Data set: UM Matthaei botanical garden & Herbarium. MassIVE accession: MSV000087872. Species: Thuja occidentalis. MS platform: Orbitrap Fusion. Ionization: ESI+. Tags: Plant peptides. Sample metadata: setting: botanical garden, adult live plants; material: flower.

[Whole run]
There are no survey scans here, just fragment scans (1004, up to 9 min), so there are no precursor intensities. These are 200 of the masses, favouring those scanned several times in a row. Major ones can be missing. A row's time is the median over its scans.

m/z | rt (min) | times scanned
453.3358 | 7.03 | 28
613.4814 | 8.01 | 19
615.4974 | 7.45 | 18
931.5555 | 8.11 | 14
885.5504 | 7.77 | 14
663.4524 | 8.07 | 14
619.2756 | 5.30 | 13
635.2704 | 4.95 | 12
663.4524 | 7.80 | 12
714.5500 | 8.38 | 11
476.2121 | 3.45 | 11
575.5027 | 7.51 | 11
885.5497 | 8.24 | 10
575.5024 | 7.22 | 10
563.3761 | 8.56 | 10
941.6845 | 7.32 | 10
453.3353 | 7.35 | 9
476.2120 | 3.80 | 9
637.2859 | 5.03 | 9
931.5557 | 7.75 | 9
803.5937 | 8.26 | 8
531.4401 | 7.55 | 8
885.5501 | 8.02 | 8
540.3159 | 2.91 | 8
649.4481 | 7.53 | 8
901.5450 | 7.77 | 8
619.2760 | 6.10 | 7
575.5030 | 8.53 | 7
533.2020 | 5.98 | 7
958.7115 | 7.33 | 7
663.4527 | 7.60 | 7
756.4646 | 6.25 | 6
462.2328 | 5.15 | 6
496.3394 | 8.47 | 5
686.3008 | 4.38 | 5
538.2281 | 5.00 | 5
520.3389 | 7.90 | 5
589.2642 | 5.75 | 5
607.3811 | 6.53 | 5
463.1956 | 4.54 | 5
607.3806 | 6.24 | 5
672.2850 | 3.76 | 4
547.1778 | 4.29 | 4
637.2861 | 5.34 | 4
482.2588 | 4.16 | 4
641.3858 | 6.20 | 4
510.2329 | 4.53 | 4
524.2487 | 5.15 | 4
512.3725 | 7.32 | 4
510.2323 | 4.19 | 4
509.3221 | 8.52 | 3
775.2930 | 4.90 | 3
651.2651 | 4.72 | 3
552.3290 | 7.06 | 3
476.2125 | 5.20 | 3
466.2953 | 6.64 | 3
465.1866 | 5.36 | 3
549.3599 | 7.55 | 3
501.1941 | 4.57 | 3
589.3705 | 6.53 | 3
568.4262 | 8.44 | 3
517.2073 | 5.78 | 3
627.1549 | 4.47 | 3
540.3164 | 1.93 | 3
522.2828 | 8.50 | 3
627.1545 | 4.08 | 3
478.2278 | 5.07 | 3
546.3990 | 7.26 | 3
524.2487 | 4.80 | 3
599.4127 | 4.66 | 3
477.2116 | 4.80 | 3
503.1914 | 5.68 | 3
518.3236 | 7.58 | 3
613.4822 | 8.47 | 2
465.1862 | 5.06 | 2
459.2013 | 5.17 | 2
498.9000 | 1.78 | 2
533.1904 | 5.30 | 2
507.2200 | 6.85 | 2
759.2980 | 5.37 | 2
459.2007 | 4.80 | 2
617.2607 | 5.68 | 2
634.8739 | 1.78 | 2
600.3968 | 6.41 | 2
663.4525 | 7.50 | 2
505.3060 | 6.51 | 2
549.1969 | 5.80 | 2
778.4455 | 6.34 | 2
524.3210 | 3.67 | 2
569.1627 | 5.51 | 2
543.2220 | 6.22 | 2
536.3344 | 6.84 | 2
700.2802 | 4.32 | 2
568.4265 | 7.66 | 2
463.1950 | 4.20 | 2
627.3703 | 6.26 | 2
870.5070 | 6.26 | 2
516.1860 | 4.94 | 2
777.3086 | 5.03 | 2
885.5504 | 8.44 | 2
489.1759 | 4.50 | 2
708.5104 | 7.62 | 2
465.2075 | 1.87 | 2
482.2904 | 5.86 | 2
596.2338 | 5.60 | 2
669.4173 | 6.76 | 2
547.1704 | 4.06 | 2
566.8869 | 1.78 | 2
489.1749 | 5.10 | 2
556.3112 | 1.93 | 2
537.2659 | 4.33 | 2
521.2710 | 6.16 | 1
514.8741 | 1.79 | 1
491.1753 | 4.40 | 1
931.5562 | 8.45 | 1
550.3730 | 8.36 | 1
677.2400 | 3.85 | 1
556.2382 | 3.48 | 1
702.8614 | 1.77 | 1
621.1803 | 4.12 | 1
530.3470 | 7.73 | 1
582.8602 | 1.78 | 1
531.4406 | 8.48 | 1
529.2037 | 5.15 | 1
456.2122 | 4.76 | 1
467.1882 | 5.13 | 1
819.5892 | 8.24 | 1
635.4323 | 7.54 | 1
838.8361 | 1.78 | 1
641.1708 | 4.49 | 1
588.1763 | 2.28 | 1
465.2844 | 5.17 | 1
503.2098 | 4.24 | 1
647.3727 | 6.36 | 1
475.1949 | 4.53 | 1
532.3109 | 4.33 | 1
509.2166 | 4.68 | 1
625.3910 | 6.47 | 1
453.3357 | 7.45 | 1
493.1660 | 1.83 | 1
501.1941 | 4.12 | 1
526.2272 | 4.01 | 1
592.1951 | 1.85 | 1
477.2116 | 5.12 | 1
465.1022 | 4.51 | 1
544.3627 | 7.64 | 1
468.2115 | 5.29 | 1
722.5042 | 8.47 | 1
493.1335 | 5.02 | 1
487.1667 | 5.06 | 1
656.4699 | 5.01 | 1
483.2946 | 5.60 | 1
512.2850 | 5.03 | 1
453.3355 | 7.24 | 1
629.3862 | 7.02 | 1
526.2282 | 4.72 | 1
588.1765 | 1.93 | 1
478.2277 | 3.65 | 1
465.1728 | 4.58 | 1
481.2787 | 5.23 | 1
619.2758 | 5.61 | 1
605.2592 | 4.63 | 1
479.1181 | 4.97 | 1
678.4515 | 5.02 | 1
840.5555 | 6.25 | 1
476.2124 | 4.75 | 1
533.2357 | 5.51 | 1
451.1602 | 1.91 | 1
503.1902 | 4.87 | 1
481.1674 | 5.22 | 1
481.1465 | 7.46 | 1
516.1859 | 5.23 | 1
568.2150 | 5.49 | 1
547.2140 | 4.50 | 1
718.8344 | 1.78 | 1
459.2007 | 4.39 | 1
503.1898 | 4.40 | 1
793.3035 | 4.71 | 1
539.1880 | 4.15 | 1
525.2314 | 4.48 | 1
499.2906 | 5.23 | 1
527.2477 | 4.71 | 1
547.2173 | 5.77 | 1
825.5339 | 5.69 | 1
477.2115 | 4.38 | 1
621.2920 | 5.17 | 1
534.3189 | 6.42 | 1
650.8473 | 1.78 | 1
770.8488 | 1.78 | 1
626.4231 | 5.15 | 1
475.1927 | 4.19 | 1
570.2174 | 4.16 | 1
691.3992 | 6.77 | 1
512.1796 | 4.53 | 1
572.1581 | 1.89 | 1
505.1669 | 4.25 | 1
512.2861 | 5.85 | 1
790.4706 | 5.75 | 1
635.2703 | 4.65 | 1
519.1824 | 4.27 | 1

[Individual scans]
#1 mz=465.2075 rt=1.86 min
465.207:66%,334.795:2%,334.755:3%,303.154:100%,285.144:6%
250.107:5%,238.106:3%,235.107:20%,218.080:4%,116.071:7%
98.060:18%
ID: Tentatively COC1=C(NC(CCC(N)=O)COC2OC(CO)C(O)C(O)C2O)CC(O)(CO)CC1=O or a related isomer (C19H32N2O11, [M+H]+). Estimated probability 0.51.
Peaks: 98.060 C5H8NO+; 116.071 C5H10NO2+; 235.107 C12H15N2O3+; 250.107 C13H16NO4+; 285.144 C13H21N2O5+; 303.154 C13H23N2O6+; 465.207 C19H33N2O11+ (precursor)
Ranked candidates for C19H32N2O11 [M+H]+: COC1=C(NC(CCC(N)=O)COC2OC(CO)C(O)C(O)C2O)CC(O)(CO)CC1=O, p=0.38; COC1=C(NC(CCC(N)=O)COC2C(CO)OC(O)C(O)C2O)CC(O)(CO)CC1=O, p=0.18; COC1=C(NC(CO)CCC(N)=O)CC(CO)(OC2C(CO)OC(O)C(O)C2O)CC1=O, p=0.03; none of these, p=0.41

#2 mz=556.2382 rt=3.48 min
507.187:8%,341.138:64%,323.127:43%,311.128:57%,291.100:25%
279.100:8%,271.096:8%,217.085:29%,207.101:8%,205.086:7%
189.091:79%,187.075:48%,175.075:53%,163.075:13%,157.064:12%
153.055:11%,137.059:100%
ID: C26H34O12, [M+NH4]+, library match (level 2). SMILES C1(CO)C(c2ccc(OC3OC(CO)C(O)C(O)C3O)c(OC)c2)OCC1C(O)c1ccc(O)c(OC)c1 Isomers are not excluded. (Lignan glycosides).
Peaks: 137.059 C8H9O2+; 153.055 C8H9O3+; 157.064 C11H9O+; 163.075 C10H11O2+; 175.075 C11H11O2+; 187.075 C12H11O2+; 189.091 C12H13O2+; 205.086 C12H13O3+; 207.101 C12H15O3+; 217.085 C13H13O3+; 271.096 C16H15O4+; 279.100 C18H15O3+; 291.100 C19H15O3+

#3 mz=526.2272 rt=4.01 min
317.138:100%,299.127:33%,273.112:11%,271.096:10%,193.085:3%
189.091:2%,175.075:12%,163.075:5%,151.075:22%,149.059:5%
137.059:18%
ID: Tentatively 4,7'-Epoxy-3'-methoxy-4',5,9,9'-lignanetetrol 9'-glucoside, COc1cc(C2Oc3c(O)cc(CCCO)cc3C2COC2OC(CO)C(O)C(O)C2O)ccc1O or a related isomer (C25H32O11, [M+NH4]+). Estimated probability 0.52. Class: 2-arylbenzofuran flavonoids.
Peaks: 137.059 C8H9O2+; 149.059 C9H9O2+; 151.075 C9H11O2+; 163.075 C10H11O2+; 175.075 C11H11O2+; 271.096 C16H15O4+; 273.112 C16H17O4+; 299.127 C18H19O4+; 317.138 C18H21O5+
Ranked candidates for C25H32O11 [M+NH4]+: 4,7'-Epoxy-3'-methoxy-4',5,9,9'-lignanetetrol 9'-glucoside, COc1cc(C2Oc3c(O)cc(CCCO)cc3C2COC2OC(CO)C(O)C(O)C2O)ccc1O, p=0.28; Massonianoside D, COc1cc(C2Oc3c(O)cc(CCCO)cc3C2CO)ccc1OC1OC(CO)C(O)C(O)C1O, p=0.04; none of these, p=0.68

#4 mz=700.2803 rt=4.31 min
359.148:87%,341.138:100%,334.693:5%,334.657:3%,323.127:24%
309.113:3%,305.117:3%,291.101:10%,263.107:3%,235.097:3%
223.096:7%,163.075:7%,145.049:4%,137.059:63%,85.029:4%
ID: Tentatively Matairesinol 4'-O-beta-gentiobioside, COc1cc(CC2COC(=O)C2Cc2ccc(OC3OC(COC4OC(CO)C(O)C(O)C4O)C(O)C(O)C3O)c(OC)c2)ccc1O or a related isomer (C32H42O16, [M+NH4]+). Estimated probability 0.53. Class: Lignan glycosides.
Peaks: 137.059 C8H9O2+; 145.049 C6H9O4+; 163.075 C10H11O2+; 223.096 C12H15O4+; 291.101 C19H15O3+; 323.127 C20H19O4+; 341.138 C20H21O5+; 359.148 C20H23O6+
Ranked candidates for C32H42O16 [M+NH4]+: Matairesinol 4'-O-beta-gentiobioside, COc1cc(CC2COC(=O)C2Cc2ccc(OC3OC(COC4OC(CO)C(O)C(O)C4O)C(O)C(O)C3O)c(OC)c2)ccc1O, p=0.18; COc1cc(CC2COC(=O)C2Cc2ccc(OC3OC(CO)C(O)C(O)C3O)c(OC)c2)ccc1OC1OC(CO)C(O)C(O)C1O, p=0.05; none of these, p=0.77

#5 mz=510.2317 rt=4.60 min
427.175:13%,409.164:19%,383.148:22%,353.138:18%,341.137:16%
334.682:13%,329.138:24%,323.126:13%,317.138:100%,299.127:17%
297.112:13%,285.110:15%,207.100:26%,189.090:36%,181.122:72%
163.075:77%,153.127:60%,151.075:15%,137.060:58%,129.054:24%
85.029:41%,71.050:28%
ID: [M+NH4]+ of C25H32O10; probably Massonianoside B, COc1cc(C2Oc3c(O)cc(CCCO)cc3C2CO)ccc1OC1OC(C)C(O)C(O)C1O or a near isomer. Estimated probability 0.80.
Peaks: 71.050 C4H7O+; 85.029 C4H5O2+; 129.054 C6H9O3+; 137.060 C8H9O2+; 151.075 C9H11O2+; 153.127 C10H17O+; 163.075 C10H11O2+; 181.122 C11H17O2+; 189.090 C12H13O2+; 299.127 C18H19O4+; 317.138 C18H21O5+; 329.138 C19H21O5+; 383.148 C22H23O6+; 409.164 C24H25O6+; 427.175 C24H27O7+
Ranked candidates for C25H32O10 [M+NH4]+: Massonianoside B, COc1cc(C2Oc3c(O)cc(CCCO)cc3C2CO)ccc1OC1OC(C)C(O)C(O)C1O, p=0.50; COc1cc(C2Oc3cc(CCCO)ccc3OC2COC2OC(C)C(O)C(O)C2O)ccc1O, p=0.05; COc1cc(C2Oc3c(O)cc(CCCO)cc3C2COC2OC(C)C(O)C(O)C2O)ccc1O, p=0.04; none of these, p=0.41

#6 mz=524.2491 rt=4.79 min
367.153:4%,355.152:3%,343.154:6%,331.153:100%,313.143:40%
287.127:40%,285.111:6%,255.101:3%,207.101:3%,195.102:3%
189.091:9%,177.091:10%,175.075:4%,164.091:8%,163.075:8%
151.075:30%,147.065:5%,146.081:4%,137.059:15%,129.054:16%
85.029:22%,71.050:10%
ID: Tentative: Icariside E4 (C26H34O10, [M+NH4]+), COc1cc(C2Oc3c(OC)cc(CCCO)cc3C2CO)ccc1OC1OC(C)C(O)C(O)C1O, or a close isomer. Belongs to Phenylpropanoids and polyketides > 2-arylbenzofuran flavonoids.
Peaks: 71.050 C4H7O+; 85.029 C4H5O2+; 129.054 C6H9O3+; 137.059 C8H9O2+; 147.065 C6H11O4+; 151.075 C9H11O2+; 163.075 C10H11O2+; 164.091 C6H14NO4+; 175.075 C11H11O2+; 177.091 C11H13O2+; 195.102 C11H15O3+; 207.101 C12H15O3+; 287.127 C17H19O4+; 313.143 C19H21O4+; 331.153 C19H23O5+; 343.154 C20H23O5+

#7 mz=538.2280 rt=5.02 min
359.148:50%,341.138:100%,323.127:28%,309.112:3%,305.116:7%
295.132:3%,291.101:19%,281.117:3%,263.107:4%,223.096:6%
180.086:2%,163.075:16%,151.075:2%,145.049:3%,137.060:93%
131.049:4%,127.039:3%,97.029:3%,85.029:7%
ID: Tentatively Matairesinoside, COc1cc(CC2COC(=O)C2Cc2ccc(OC3OC(CO)C(O)C(O)C3O)c(OC)c2)ccc1O or a related isomer (C26H32O11, [M+NH4]+). Estimated probability 0.53. Class: Lignan glycosides.
Peaks: 85.029 C4H5O2+; 137.060 C8H9O2+; 163.075 C10H11O2+; 223.096 C12H15O4+; 291.101 C19H15O3+; 341.138 C20H21O5+; 359.148 C20H23O6+

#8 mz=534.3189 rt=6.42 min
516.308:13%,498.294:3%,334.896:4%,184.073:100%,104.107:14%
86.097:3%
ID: [M+H]+ of PC 18:2, C26H48NO8P. Estimated probability 0.91.
Peaks: 104.107 C5H14NO+; 184.073 C5H15NO4P+; 516.308 C26H47NO7P+

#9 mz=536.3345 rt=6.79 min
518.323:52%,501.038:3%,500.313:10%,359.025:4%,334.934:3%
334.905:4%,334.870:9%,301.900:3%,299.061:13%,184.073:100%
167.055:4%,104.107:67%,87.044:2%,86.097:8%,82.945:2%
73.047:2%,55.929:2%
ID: A weak lead: LPC 18:2;O, C26H50NO8P, [M+H]+. Estimated probability 0.92.
Peaks: 86.097 C5H12N+; 104.107 C5H14NO+; 184.073 C5H15NO4P+; 500.313 C26H47NO6P+; 518.323 C26H49NO7P+

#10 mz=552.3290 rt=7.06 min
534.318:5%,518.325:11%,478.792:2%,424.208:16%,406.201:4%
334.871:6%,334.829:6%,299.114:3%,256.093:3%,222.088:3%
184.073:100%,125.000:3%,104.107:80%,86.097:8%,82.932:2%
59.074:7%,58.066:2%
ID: A weak lead: LPC 18:2;O2, C26H50NO9P, [M+H]+. Estimated probability 0.88.
Peaks: 86.097 C5H12N+; 104.107 C5H14NO+; 184.073 C5H15NO4P+; 406.201 C18H33NO7P+; 424.208 C18H35NO8P+; 534.318 C26H49NO8P+

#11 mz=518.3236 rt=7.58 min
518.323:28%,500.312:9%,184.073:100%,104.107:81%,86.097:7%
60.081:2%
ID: Lipid: LPC 18:3 (C26H48NO7P, [M+H]+).
Peaks: 86.097 C5H12N+; 104.107 C5H14NO+; 184.073 C5H15NO4P+; 500.312 C26H47NO6P+; 518.323 C26H49NO7P+ (precursor)

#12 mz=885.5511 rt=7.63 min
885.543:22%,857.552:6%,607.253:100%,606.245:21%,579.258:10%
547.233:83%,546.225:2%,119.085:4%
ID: Tentatively Pheophytin-b, C=Cc1c(C)c2cc3nc(c4c5[nH]c(cc6nc(cc1[nH]2)C(C=O)=C6CC)c(C)c5C(=O)C4C(=O)OC)C(CCC(=O)OCC=C(C)CCCC(C)CCCC(C)CCCC(C)C)C3C or a related isomer (C55H72N4O6, [M+H]+). Estimated probability 0.67. Class: Tetrapyrroles and derivatives.
Peaks: 119.085 C9H11+; 547.233 C33H31N4O4+; 579.258 C34H35N4O5+; 606.245 C35H34N4O6+•; 607.253 C35H35N4O6+; 885.543 C55H73N4O6+ (precursor)

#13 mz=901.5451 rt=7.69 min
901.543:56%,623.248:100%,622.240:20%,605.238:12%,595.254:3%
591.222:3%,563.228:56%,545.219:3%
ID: Tentatively C=CC1=C(C)C2=NC1=CC1=NC(=C(CC)C1=CO)C=c1[nH]c3c(c1C)C(=O)C(O)(C(=O)OC)C=3C1=NC(=C2)C(C)C1CCC(=O)OCC=C(C)CCCC(C)CCCC(C)CCCC(C)C or a related isomer (C55H72N4O7, [M+H]+). Estimated probability 0.51.
Peaks: 563.228 C33H31N4O5+; 605.238 C35H33N4O6+; 622.240 C35H34N4O7+•; 623.248 C35H35N4O7+; 901.543 C55H73N4O7+ (precursor)

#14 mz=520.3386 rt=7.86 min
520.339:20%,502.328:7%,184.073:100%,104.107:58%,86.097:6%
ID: LPC 18:2, C26H50NO7P, [M+H]+; lysophosphatidylcholine by its class-specific fragments.
Peaks: 86.097 C5H12N+; 104.107 C5H14NO+; 184.073 C5H15NO4P+; 502.328 C26H49NO6P+; 520.339 C26H51NO7P+ (precursor)

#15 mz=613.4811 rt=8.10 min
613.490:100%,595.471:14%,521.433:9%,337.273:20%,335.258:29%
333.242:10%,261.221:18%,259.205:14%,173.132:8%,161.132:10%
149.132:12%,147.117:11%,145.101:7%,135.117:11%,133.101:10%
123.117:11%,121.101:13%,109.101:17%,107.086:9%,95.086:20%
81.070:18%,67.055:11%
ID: Level 3: C39H64O5 | [M+H]+ | DG 36:6 or isomer. Compound class: diacylglycerol.
Peaks: 67.055 C5H7+; 81.070 C6H9+; 95.086 C7H11+; 107.086 C8H11+; 109.101 C8H13+; 121.101 C9H13+; 123.117 C9H15+; 133.101 C10H13+; 135.117 C10H15+; 145.101 C11H13+; 147.117 C11H15+; 149.132 C11H17+; 161.132 C12H17+; 173.132 C13H17+; 259.205 C18H27O+; 261.221 C18H29O+; 335.258 C21H35O3+; 613.490 C39H65O5+ (precursor)

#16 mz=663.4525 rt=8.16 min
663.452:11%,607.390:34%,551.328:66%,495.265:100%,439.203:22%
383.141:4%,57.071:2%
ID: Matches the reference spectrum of Tris(2,4-di-tert-butylphenyl)phosphate. Formula C42H63O4P, ion [M+H]+, structure CC(C)(C)c1ccc(OP(=O)(Oc2ccc(C(C)(C)C)cc2C(C)(C)C)Oc2ccc(C(C)(C)C)cc2C(C)(C)C)c(C(C)(C)C)c1. Belongs to Organic acids and derivatives / Organic phosphoric acids and derivatives.
Peaks: 383.141 C22H24O4P+; 439.203 C26H32O4P+; 495.265 C30H40O4P+; 551.328 C34H48O4P+; 607.390 C38H56O4P+; 663.452 C42H64O4P+ (precursor)

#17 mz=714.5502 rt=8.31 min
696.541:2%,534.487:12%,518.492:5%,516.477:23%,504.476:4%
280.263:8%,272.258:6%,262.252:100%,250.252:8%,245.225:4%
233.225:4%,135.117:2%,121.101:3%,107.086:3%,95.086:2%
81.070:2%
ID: A weak lead: HexCer 34:2;O3, C40H75NO9, [M+H]+. Estimated probability 0.63.
Peaks: 233.225 C17H29+; 245.225 C18H29+; 250.252 C17H32N+; 262.252 C18H32N+; 272.258 C16H34NO2+; 280.263 C18H34NO+; 516.477 C34H62NO2+; 518.492 C34H64NO2+; 534.487 C34H64NO3+

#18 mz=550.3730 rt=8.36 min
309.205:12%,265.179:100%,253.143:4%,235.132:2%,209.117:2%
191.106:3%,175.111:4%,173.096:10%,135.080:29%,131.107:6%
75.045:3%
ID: [M+NH4]+ of C31H48O7; best candidate, uncertain: CCCCOCCOCC(O)COc1ccc(C(C)(C)c2ccc(OCC(O)COCCCC)cc2)cc1. Estimated probability 0.65. Class: Benzene and substituted derivatives.
Peaks: 131.107 C7H15O2+; 135.080 C9H11O+; 173.096 C12H13O+; 265.179 C16H25O3+; 309.205 C18H29O4+
Ranked candidates for C31H48O7 [M+NH4]+: CCCCOCCOCC(O)COc1ccc(C(C)(C)c2ccc(OCC(O)COCCCC)cc2)cc1, p=0.65; CC(C)COCCOCC(O)COc1ccc(C(C)(C)c2ccc(OCC(O)COCC(C)C)cc2)cc1 (in silico), p=0.03; none of these, p=0.32

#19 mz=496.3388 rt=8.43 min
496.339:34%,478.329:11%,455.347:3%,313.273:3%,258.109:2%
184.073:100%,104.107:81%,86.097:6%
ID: Fragments are those of a lysophosphatidylcholine. Mass fits LPC 16:0, C24H50NO7P, as [M+H]+.
Peaks: 86.097 C5H12N+; 104.107 C5H14NO+; 184.073 C5H15NO4P+; 478.329 C24H49NO6P+; 496.339 C24H51NO7P+ (precursor)

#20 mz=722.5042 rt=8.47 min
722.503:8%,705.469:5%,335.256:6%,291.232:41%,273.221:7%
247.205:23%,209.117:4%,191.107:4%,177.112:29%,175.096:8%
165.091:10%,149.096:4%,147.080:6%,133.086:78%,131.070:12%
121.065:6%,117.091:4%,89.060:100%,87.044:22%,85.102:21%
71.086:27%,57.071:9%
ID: Tentatively CCCCCCCCCc1ccc(OCCOCCOCCOCCOCCOCCOCCOCCOCCOCCOCCO)cc1 or a related isomer (C37H68O12, [M+NH4]+). Estimated probability 0.53. Class: Phenol ethers.
Peaks: 57.071 C4H9+; 71.086 C5H11+; 85.102 C6H13+; 87.044 C4H7O2+; 89.060 C4H9O2+; 121.065 C8H9O+; 131.070 C6H11O3+; 133.086 C6H13O3+; 147.080 C10H11O+; 165.091 C10H13O2+; 175.096 C8H15O4+; 177.112 C8H17O4+; 191.107 C12H15O2+; 247.205 C17H27O+; 273.221 C19H29O+; 291.232 C19H31O2+; 335.256 C21H35O3+; 722.503 C37H72NO12+ (precursor)
Ranked candidates for C37H68O12 [M+NH4]+: CCCCCCCCCc1ccc(OCCOCCOCCOCCOCCOCCOCCOCCOCCOCCOCCO)cc1, p=0.37; CCCCCCC(C)(C)c1ccc(OCCOCCOCCOCCOCCOCCOCCOCCOCCOCCOCCO)cc1, p=0.11; CCC(C)CCC(CC)c1ccc(OCCOCCOCCOCCOCCOCCOCCOCCOCCOCCOCCO)cc1, p=0.06; none of these, p=0.46

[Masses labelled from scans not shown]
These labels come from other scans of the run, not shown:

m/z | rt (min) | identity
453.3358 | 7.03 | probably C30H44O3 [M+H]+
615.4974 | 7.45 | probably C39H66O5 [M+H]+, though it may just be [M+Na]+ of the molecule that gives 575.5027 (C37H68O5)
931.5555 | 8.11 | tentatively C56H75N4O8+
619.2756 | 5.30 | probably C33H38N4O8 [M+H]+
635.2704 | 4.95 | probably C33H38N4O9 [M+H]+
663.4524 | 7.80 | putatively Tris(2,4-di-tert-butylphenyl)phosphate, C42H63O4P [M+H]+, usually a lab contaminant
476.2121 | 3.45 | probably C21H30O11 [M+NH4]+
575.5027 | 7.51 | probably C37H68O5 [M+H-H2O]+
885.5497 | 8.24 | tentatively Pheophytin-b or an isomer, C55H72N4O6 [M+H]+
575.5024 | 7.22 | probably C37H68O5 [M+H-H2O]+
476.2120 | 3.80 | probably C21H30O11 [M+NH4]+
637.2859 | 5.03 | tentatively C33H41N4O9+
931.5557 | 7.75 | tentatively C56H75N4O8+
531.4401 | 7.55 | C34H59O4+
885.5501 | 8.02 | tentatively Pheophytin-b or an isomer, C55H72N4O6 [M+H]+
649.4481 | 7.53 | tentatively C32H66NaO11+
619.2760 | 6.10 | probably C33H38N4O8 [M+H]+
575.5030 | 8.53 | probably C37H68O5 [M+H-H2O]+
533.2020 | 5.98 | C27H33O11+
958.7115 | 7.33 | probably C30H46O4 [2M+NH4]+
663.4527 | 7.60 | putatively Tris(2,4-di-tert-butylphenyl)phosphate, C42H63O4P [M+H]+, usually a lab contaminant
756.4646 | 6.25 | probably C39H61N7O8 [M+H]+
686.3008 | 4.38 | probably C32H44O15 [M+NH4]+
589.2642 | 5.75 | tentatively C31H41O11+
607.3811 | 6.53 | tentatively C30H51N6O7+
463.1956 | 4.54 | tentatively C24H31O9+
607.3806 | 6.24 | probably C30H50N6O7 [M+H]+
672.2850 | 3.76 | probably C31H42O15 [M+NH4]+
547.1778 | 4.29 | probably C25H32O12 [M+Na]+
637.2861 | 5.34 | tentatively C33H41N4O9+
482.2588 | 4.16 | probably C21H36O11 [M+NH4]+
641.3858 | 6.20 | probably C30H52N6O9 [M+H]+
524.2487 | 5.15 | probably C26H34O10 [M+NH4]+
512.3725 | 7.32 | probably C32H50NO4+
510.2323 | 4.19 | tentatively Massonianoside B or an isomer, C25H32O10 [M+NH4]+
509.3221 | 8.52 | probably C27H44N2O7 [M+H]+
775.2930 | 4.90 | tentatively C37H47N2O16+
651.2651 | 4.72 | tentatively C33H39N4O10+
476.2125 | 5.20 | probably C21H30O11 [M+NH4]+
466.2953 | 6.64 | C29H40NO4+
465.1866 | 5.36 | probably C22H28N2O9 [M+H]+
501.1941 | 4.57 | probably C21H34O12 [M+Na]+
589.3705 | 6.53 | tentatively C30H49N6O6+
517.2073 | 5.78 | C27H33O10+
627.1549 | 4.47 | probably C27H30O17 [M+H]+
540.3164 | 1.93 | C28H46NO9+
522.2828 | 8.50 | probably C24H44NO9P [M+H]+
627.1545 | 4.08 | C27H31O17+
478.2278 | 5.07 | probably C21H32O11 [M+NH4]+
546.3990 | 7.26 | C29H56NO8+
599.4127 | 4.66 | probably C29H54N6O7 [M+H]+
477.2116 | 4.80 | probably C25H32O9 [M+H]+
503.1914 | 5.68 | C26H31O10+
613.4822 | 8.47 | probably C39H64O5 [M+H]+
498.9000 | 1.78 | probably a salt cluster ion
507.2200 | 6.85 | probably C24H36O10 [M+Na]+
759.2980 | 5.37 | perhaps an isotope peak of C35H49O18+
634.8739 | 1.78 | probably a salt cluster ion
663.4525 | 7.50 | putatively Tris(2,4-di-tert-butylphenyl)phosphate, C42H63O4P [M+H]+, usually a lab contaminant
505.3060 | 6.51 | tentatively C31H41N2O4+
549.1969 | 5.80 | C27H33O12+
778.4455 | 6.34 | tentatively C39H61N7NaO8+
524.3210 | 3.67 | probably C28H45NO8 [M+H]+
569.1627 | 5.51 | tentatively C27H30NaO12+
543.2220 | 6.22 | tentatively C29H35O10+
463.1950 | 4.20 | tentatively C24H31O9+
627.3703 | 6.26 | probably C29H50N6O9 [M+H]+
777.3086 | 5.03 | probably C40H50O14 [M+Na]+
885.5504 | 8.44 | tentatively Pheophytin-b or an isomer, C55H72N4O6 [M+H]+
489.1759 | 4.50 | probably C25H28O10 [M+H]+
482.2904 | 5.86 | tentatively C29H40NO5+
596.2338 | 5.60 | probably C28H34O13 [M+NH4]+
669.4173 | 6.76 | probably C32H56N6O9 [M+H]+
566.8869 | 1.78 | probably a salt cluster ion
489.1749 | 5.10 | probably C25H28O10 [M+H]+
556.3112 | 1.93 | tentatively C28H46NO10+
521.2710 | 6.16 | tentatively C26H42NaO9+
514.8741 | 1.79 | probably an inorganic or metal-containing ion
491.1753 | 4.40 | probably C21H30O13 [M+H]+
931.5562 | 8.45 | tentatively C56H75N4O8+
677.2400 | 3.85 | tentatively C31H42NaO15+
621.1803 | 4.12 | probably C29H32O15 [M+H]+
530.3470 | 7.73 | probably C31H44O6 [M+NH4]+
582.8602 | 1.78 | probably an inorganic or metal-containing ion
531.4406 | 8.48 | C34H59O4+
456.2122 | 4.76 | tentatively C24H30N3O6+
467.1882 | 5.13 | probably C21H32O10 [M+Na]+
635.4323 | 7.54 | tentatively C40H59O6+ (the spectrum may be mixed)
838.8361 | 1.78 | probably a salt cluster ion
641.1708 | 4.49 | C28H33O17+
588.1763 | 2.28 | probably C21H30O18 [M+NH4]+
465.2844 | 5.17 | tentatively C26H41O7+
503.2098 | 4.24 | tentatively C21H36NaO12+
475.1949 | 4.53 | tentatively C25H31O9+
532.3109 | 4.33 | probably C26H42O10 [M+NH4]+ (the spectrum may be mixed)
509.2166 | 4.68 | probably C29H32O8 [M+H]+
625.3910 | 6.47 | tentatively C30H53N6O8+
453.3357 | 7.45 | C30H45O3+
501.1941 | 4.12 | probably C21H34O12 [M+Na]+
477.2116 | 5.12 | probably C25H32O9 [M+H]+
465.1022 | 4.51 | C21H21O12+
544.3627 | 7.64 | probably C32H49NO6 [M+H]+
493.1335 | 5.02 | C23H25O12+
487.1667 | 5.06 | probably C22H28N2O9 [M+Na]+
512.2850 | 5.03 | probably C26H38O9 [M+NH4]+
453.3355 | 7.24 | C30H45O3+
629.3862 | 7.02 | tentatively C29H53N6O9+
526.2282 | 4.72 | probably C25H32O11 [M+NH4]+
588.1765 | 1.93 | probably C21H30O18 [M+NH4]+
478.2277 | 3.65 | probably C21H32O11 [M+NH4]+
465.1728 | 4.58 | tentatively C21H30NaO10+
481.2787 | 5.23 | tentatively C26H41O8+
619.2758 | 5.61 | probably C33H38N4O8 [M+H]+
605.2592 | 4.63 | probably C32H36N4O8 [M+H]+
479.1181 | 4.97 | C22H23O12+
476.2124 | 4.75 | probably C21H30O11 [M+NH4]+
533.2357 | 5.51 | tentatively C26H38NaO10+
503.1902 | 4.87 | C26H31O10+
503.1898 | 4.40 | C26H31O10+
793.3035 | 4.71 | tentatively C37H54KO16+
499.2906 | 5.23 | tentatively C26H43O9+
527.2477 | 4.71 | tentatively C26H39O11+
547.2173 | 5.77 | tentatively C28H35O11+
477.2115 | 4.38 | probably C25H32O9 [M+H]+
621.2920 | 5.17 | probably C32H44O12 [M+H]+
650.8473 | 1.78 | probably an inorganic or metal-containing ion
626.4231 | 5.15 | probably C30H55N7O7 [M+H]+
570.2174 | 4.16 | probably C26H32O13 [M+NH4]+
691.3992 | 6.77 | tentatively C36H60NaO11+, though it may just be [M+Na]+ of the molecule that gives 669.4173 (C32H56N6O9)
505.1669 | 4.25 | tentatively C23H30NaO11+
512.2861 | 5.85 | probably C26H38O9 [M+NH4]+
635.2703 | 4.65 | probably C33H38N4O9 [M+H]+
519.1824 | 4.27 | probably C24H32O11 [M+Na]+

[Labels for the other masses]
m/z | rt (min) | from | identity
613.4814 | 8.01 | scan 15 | tentatively DG 36:6 or an isomer, C39H64O5 [M+H]+
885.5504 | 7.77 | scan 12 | tentatively Pheophytin-b or an isomer, C55H72N4O6 [M+H]+
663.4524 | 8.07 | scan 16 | putatively Tris(2,4-di-tert-butylphenyl)phosphate, C42H63O4P [M+H]+, usually a lab contaminant
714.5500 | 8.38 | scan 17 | tentatively HexCer 34:2;O3, C40H75NO9 [M+H]+
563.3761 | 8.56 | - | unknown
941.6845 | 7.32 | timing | probably [2M+H]+ of the molecule that gives 958.7115 (C30H46O4)
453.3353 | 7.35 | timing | probably [M+H-H2O]+ of the molecule that gives 958.7115 (C30H46O4)
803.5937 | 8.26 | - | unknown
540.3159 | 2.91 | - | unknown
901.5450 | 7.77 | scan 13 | tentatively C=CC1=C(C)C2=NC1=CC1=NC(=C(CC)C1=CO)C=c1[nH]c3c(c1C)C(=O)C(O)(C(=O)OC)C=3C1=NC(=C2)C(C)C1CCC(=O)OCC=C(C)CCCC(C)CCCC(C)CCCC(C)C or an isomer, C55H72N4O7 [M+H]+
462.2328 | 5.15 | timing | probably [M+NH4]+ of the molecule that gives 467.1882 (C21H32O10)
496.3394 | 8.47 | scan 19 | LPC 16:0, C24H50NO7P [M+H]+
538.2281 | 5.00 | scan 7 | tentatively Matairesinoside or an isomer, C26H32O11 [M+NH4]+
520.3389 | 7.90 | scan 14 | LPC 18:2, C26H50NO7P [M+H]+
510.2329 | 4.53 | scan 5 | likely Massonianoside B or an isomer, C25H32O10 [M+NH4]+
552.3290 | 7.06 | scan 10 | tentatively LPC 18:2;O2, C26H50NO9P [M+H]+
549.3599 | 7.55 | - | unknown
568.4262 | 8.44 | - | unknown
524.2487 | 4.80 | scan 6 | tentatively Icariside E4 or an isomer, C26H34O10 [M+NH4]+
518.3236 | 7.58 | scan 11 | LPC 18:3, C26H48NO7P [M+H]+
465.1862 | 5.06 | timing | probably [M+H]+ of the molecule that gives 487.1667 (C22H28N2O9)
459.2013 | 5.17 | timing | probably [M+H-H2O]+ of the molecule that gives 477.2116 (C25H32O9)
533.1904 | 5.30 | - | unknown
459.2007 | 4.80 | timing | probably [M+H-H2O]+ of the molecule that gives 477.2116 (C25H32O9)
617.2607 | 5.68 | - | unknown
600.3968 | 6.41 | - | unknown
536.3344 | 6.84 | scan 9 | tentatively LPC 18:2;O, C26H50NO8P [M+H]+
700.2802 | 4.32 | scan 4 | tentatively Matairesinol 4'-O-beta-gentiobioside or an isomer, C32H42O16 [M+NH4]+
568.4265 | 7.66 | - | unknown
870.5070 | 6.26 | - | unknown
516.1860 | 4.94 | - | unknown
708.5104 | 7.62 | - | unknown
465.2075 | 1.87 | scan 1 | tentatively COC1=C(NC(CCC(N)=O)COC2OC(CO)C(O)C(O)C2O)CC(O)(CO)CC1=O or an isomer, C19H32N2O11 [M+H]+
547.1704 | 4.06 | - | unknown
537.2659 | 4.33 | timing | probably [M+Na]+ of the molecule that gives 532.3109 (C26H42O10)
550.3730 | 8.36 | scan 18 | tentatively CCCCOCCOCC(O)COc1ccc(C(C)(C)c2ccc(OCC(O)COCCCC)cc2)cc1, C31H48O7 [M+NH4]+, usually a lab contaminant
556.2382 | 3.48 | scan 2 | putatively COc1cc(C(O)C2COC(c3ccc(OC4OC(CO)C(O)C(O)C4O)c(OC)c3)C2CO)ccc1O or an isomer, C26H34O12 [M+NH4]+
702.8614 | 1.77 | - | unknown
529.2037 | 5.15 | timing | probably [M+Na]+ of the molecule that gives 524.2487 (C26H34O10)
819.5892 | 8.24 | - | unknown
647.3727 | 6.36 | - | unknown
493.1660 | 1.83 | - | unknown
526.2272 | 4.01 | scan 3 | tentatively 4,7'-Epoxy-3'-methoxy-4',5,9,9'-lignanetetrol 9'-glucoside or an isomer, C25H32O11 [M+NH4]+
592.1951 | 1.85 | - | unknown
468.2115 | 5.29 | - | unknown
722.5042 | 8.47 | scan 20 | tentatively CCCCCCCCCc1ccc(OCCOCCOCCOCCOCCOCCOCCOCCOCCOCCOCCO)cc1 or an isomer, C37H68O12 [M+NH4]+, usually a lab contaminant
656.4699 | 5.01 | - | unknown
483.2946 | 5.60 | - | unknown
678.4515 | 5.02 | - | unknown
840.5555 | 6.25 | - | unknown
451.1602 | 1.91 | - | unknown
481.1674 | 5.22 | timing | probably [M+Na]+ of the molecule that gives 476.2125 (C21H30O11)
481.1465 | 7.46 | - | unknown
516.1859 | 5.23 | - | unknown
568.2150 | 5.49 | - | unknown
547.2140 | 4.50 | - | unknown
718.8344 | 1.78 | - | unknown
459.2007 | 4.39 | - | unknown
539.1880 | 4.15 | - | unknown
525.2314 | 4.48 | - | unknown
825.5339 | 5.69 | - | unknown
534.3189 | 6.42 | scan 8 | PC 18:2, C26H48NO8P [M+H]+
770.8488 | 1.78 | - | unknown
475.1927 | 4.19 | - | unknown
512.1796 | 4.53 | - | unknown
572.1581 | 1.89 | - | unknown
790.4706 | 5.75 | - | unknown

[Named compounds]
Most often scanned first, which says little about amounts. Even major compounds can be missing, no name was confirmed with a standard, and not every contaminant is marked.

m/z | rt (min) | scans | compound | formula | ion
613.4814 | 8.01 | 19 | tentatively DG 36:6 or an isomer | C39H64O5 | [M+H]+
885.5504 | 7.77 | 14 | tentatively Pheophytin-b or an isomer | C55H72N4O6 | [M+H]+
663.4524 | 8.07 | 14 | putatively Tris(2,4-di-tert-butylphenyl)phosphate, usually a lab contaminant | C42H63O4P | [M+H]+
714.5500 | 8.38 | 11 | tentatively HexCer 34:2;O3 | C40H75NO9 | [M+H]+
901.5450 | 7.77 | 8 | tentatively C=CC1=C(C)C2=NC1=CC1=NC(=C(CC)C1=CO)C=c1[nH]c3c(c1C)C(=O)C(O)(C(=O)OC)C=3C1=NC(=C2)C(C)C1CCC(=O)OCC=C(C)CCCC(C)CCCC(C)CCCC(C)C or an isomer | C55H72N4O7 | [M+H]+
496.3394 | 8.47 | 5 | LPC 16:0 | C24H50NO7P | [M+H]+
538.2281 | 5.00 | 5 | tentatively Matairesinoside or an isomer | C26H32O11 | [M+NH4]+
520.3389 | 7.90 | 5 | LPC 18:2 | C26H50NO7P | [M+H]+
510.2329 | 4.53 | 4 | likely Massonianoside B or an isomer | C25H32O10 | [M+NH4]+
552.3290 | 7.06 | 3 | tentatively LPC 18:2;O2 | C26H50NO9P | [M+H]+
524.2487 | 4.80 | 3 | tentatively Icariside E4 or an isomer | C26H34O10 | [M+NH4]+
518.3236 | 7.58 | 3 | LPC 18:3 | C26H48NO7P | [M+H]+
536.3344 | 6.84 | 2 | tentatively LPC 18:2;O | C26H50NO8P | [M+H]+
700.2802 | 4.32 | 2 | tentatively Matairesinol 4'-O-beta-gentiobioside or an isomer | C32H42O16 | [M+NH4]+
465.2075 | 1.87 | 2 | tentatively COC1=C(NC(CCC(N)=O)COC2OC(CO)C(O)C(O)C2O)CC(O)(CO)CC1=O or an isomer | C19H32N2O11 | [M+H]+
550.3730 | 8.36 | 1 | tentatively CCCCOCCOCC(O)COc1ccc(C(C)(C)c2ccc(OCC(O)COCCCC)cc2)cc1, usually a lab contaminant | C31H48O7 | [M+NH4]+
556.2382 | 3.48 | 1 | putatively COc1cc(C(O)C2COC(c3ccc(OC4OC(CO)C(O)C(O)C4O)c(OC)c3)C2CO)ccc1O or an isomer | C26H34O12 | [M+NH4]+
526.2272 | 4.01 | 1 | tentatively 4,7'-Epoxy-3'-methoxy-4',5,9,9'-lignanetetrol 9'-glucoside or an isomer | C25H32O11 | [M+NH4]+
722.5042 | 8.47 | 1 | tentatively CCCCCCCCCc1ccc(OCCOCCOCCOCCOCCOCCOCCOCCOCCOCCOCCO)cc1 or an isomer, usually a lab contaminant | C37H68O12 | [M+NH4]+
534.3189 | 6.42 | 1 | PC 18:2 | C26H48NO8P | [M+H]+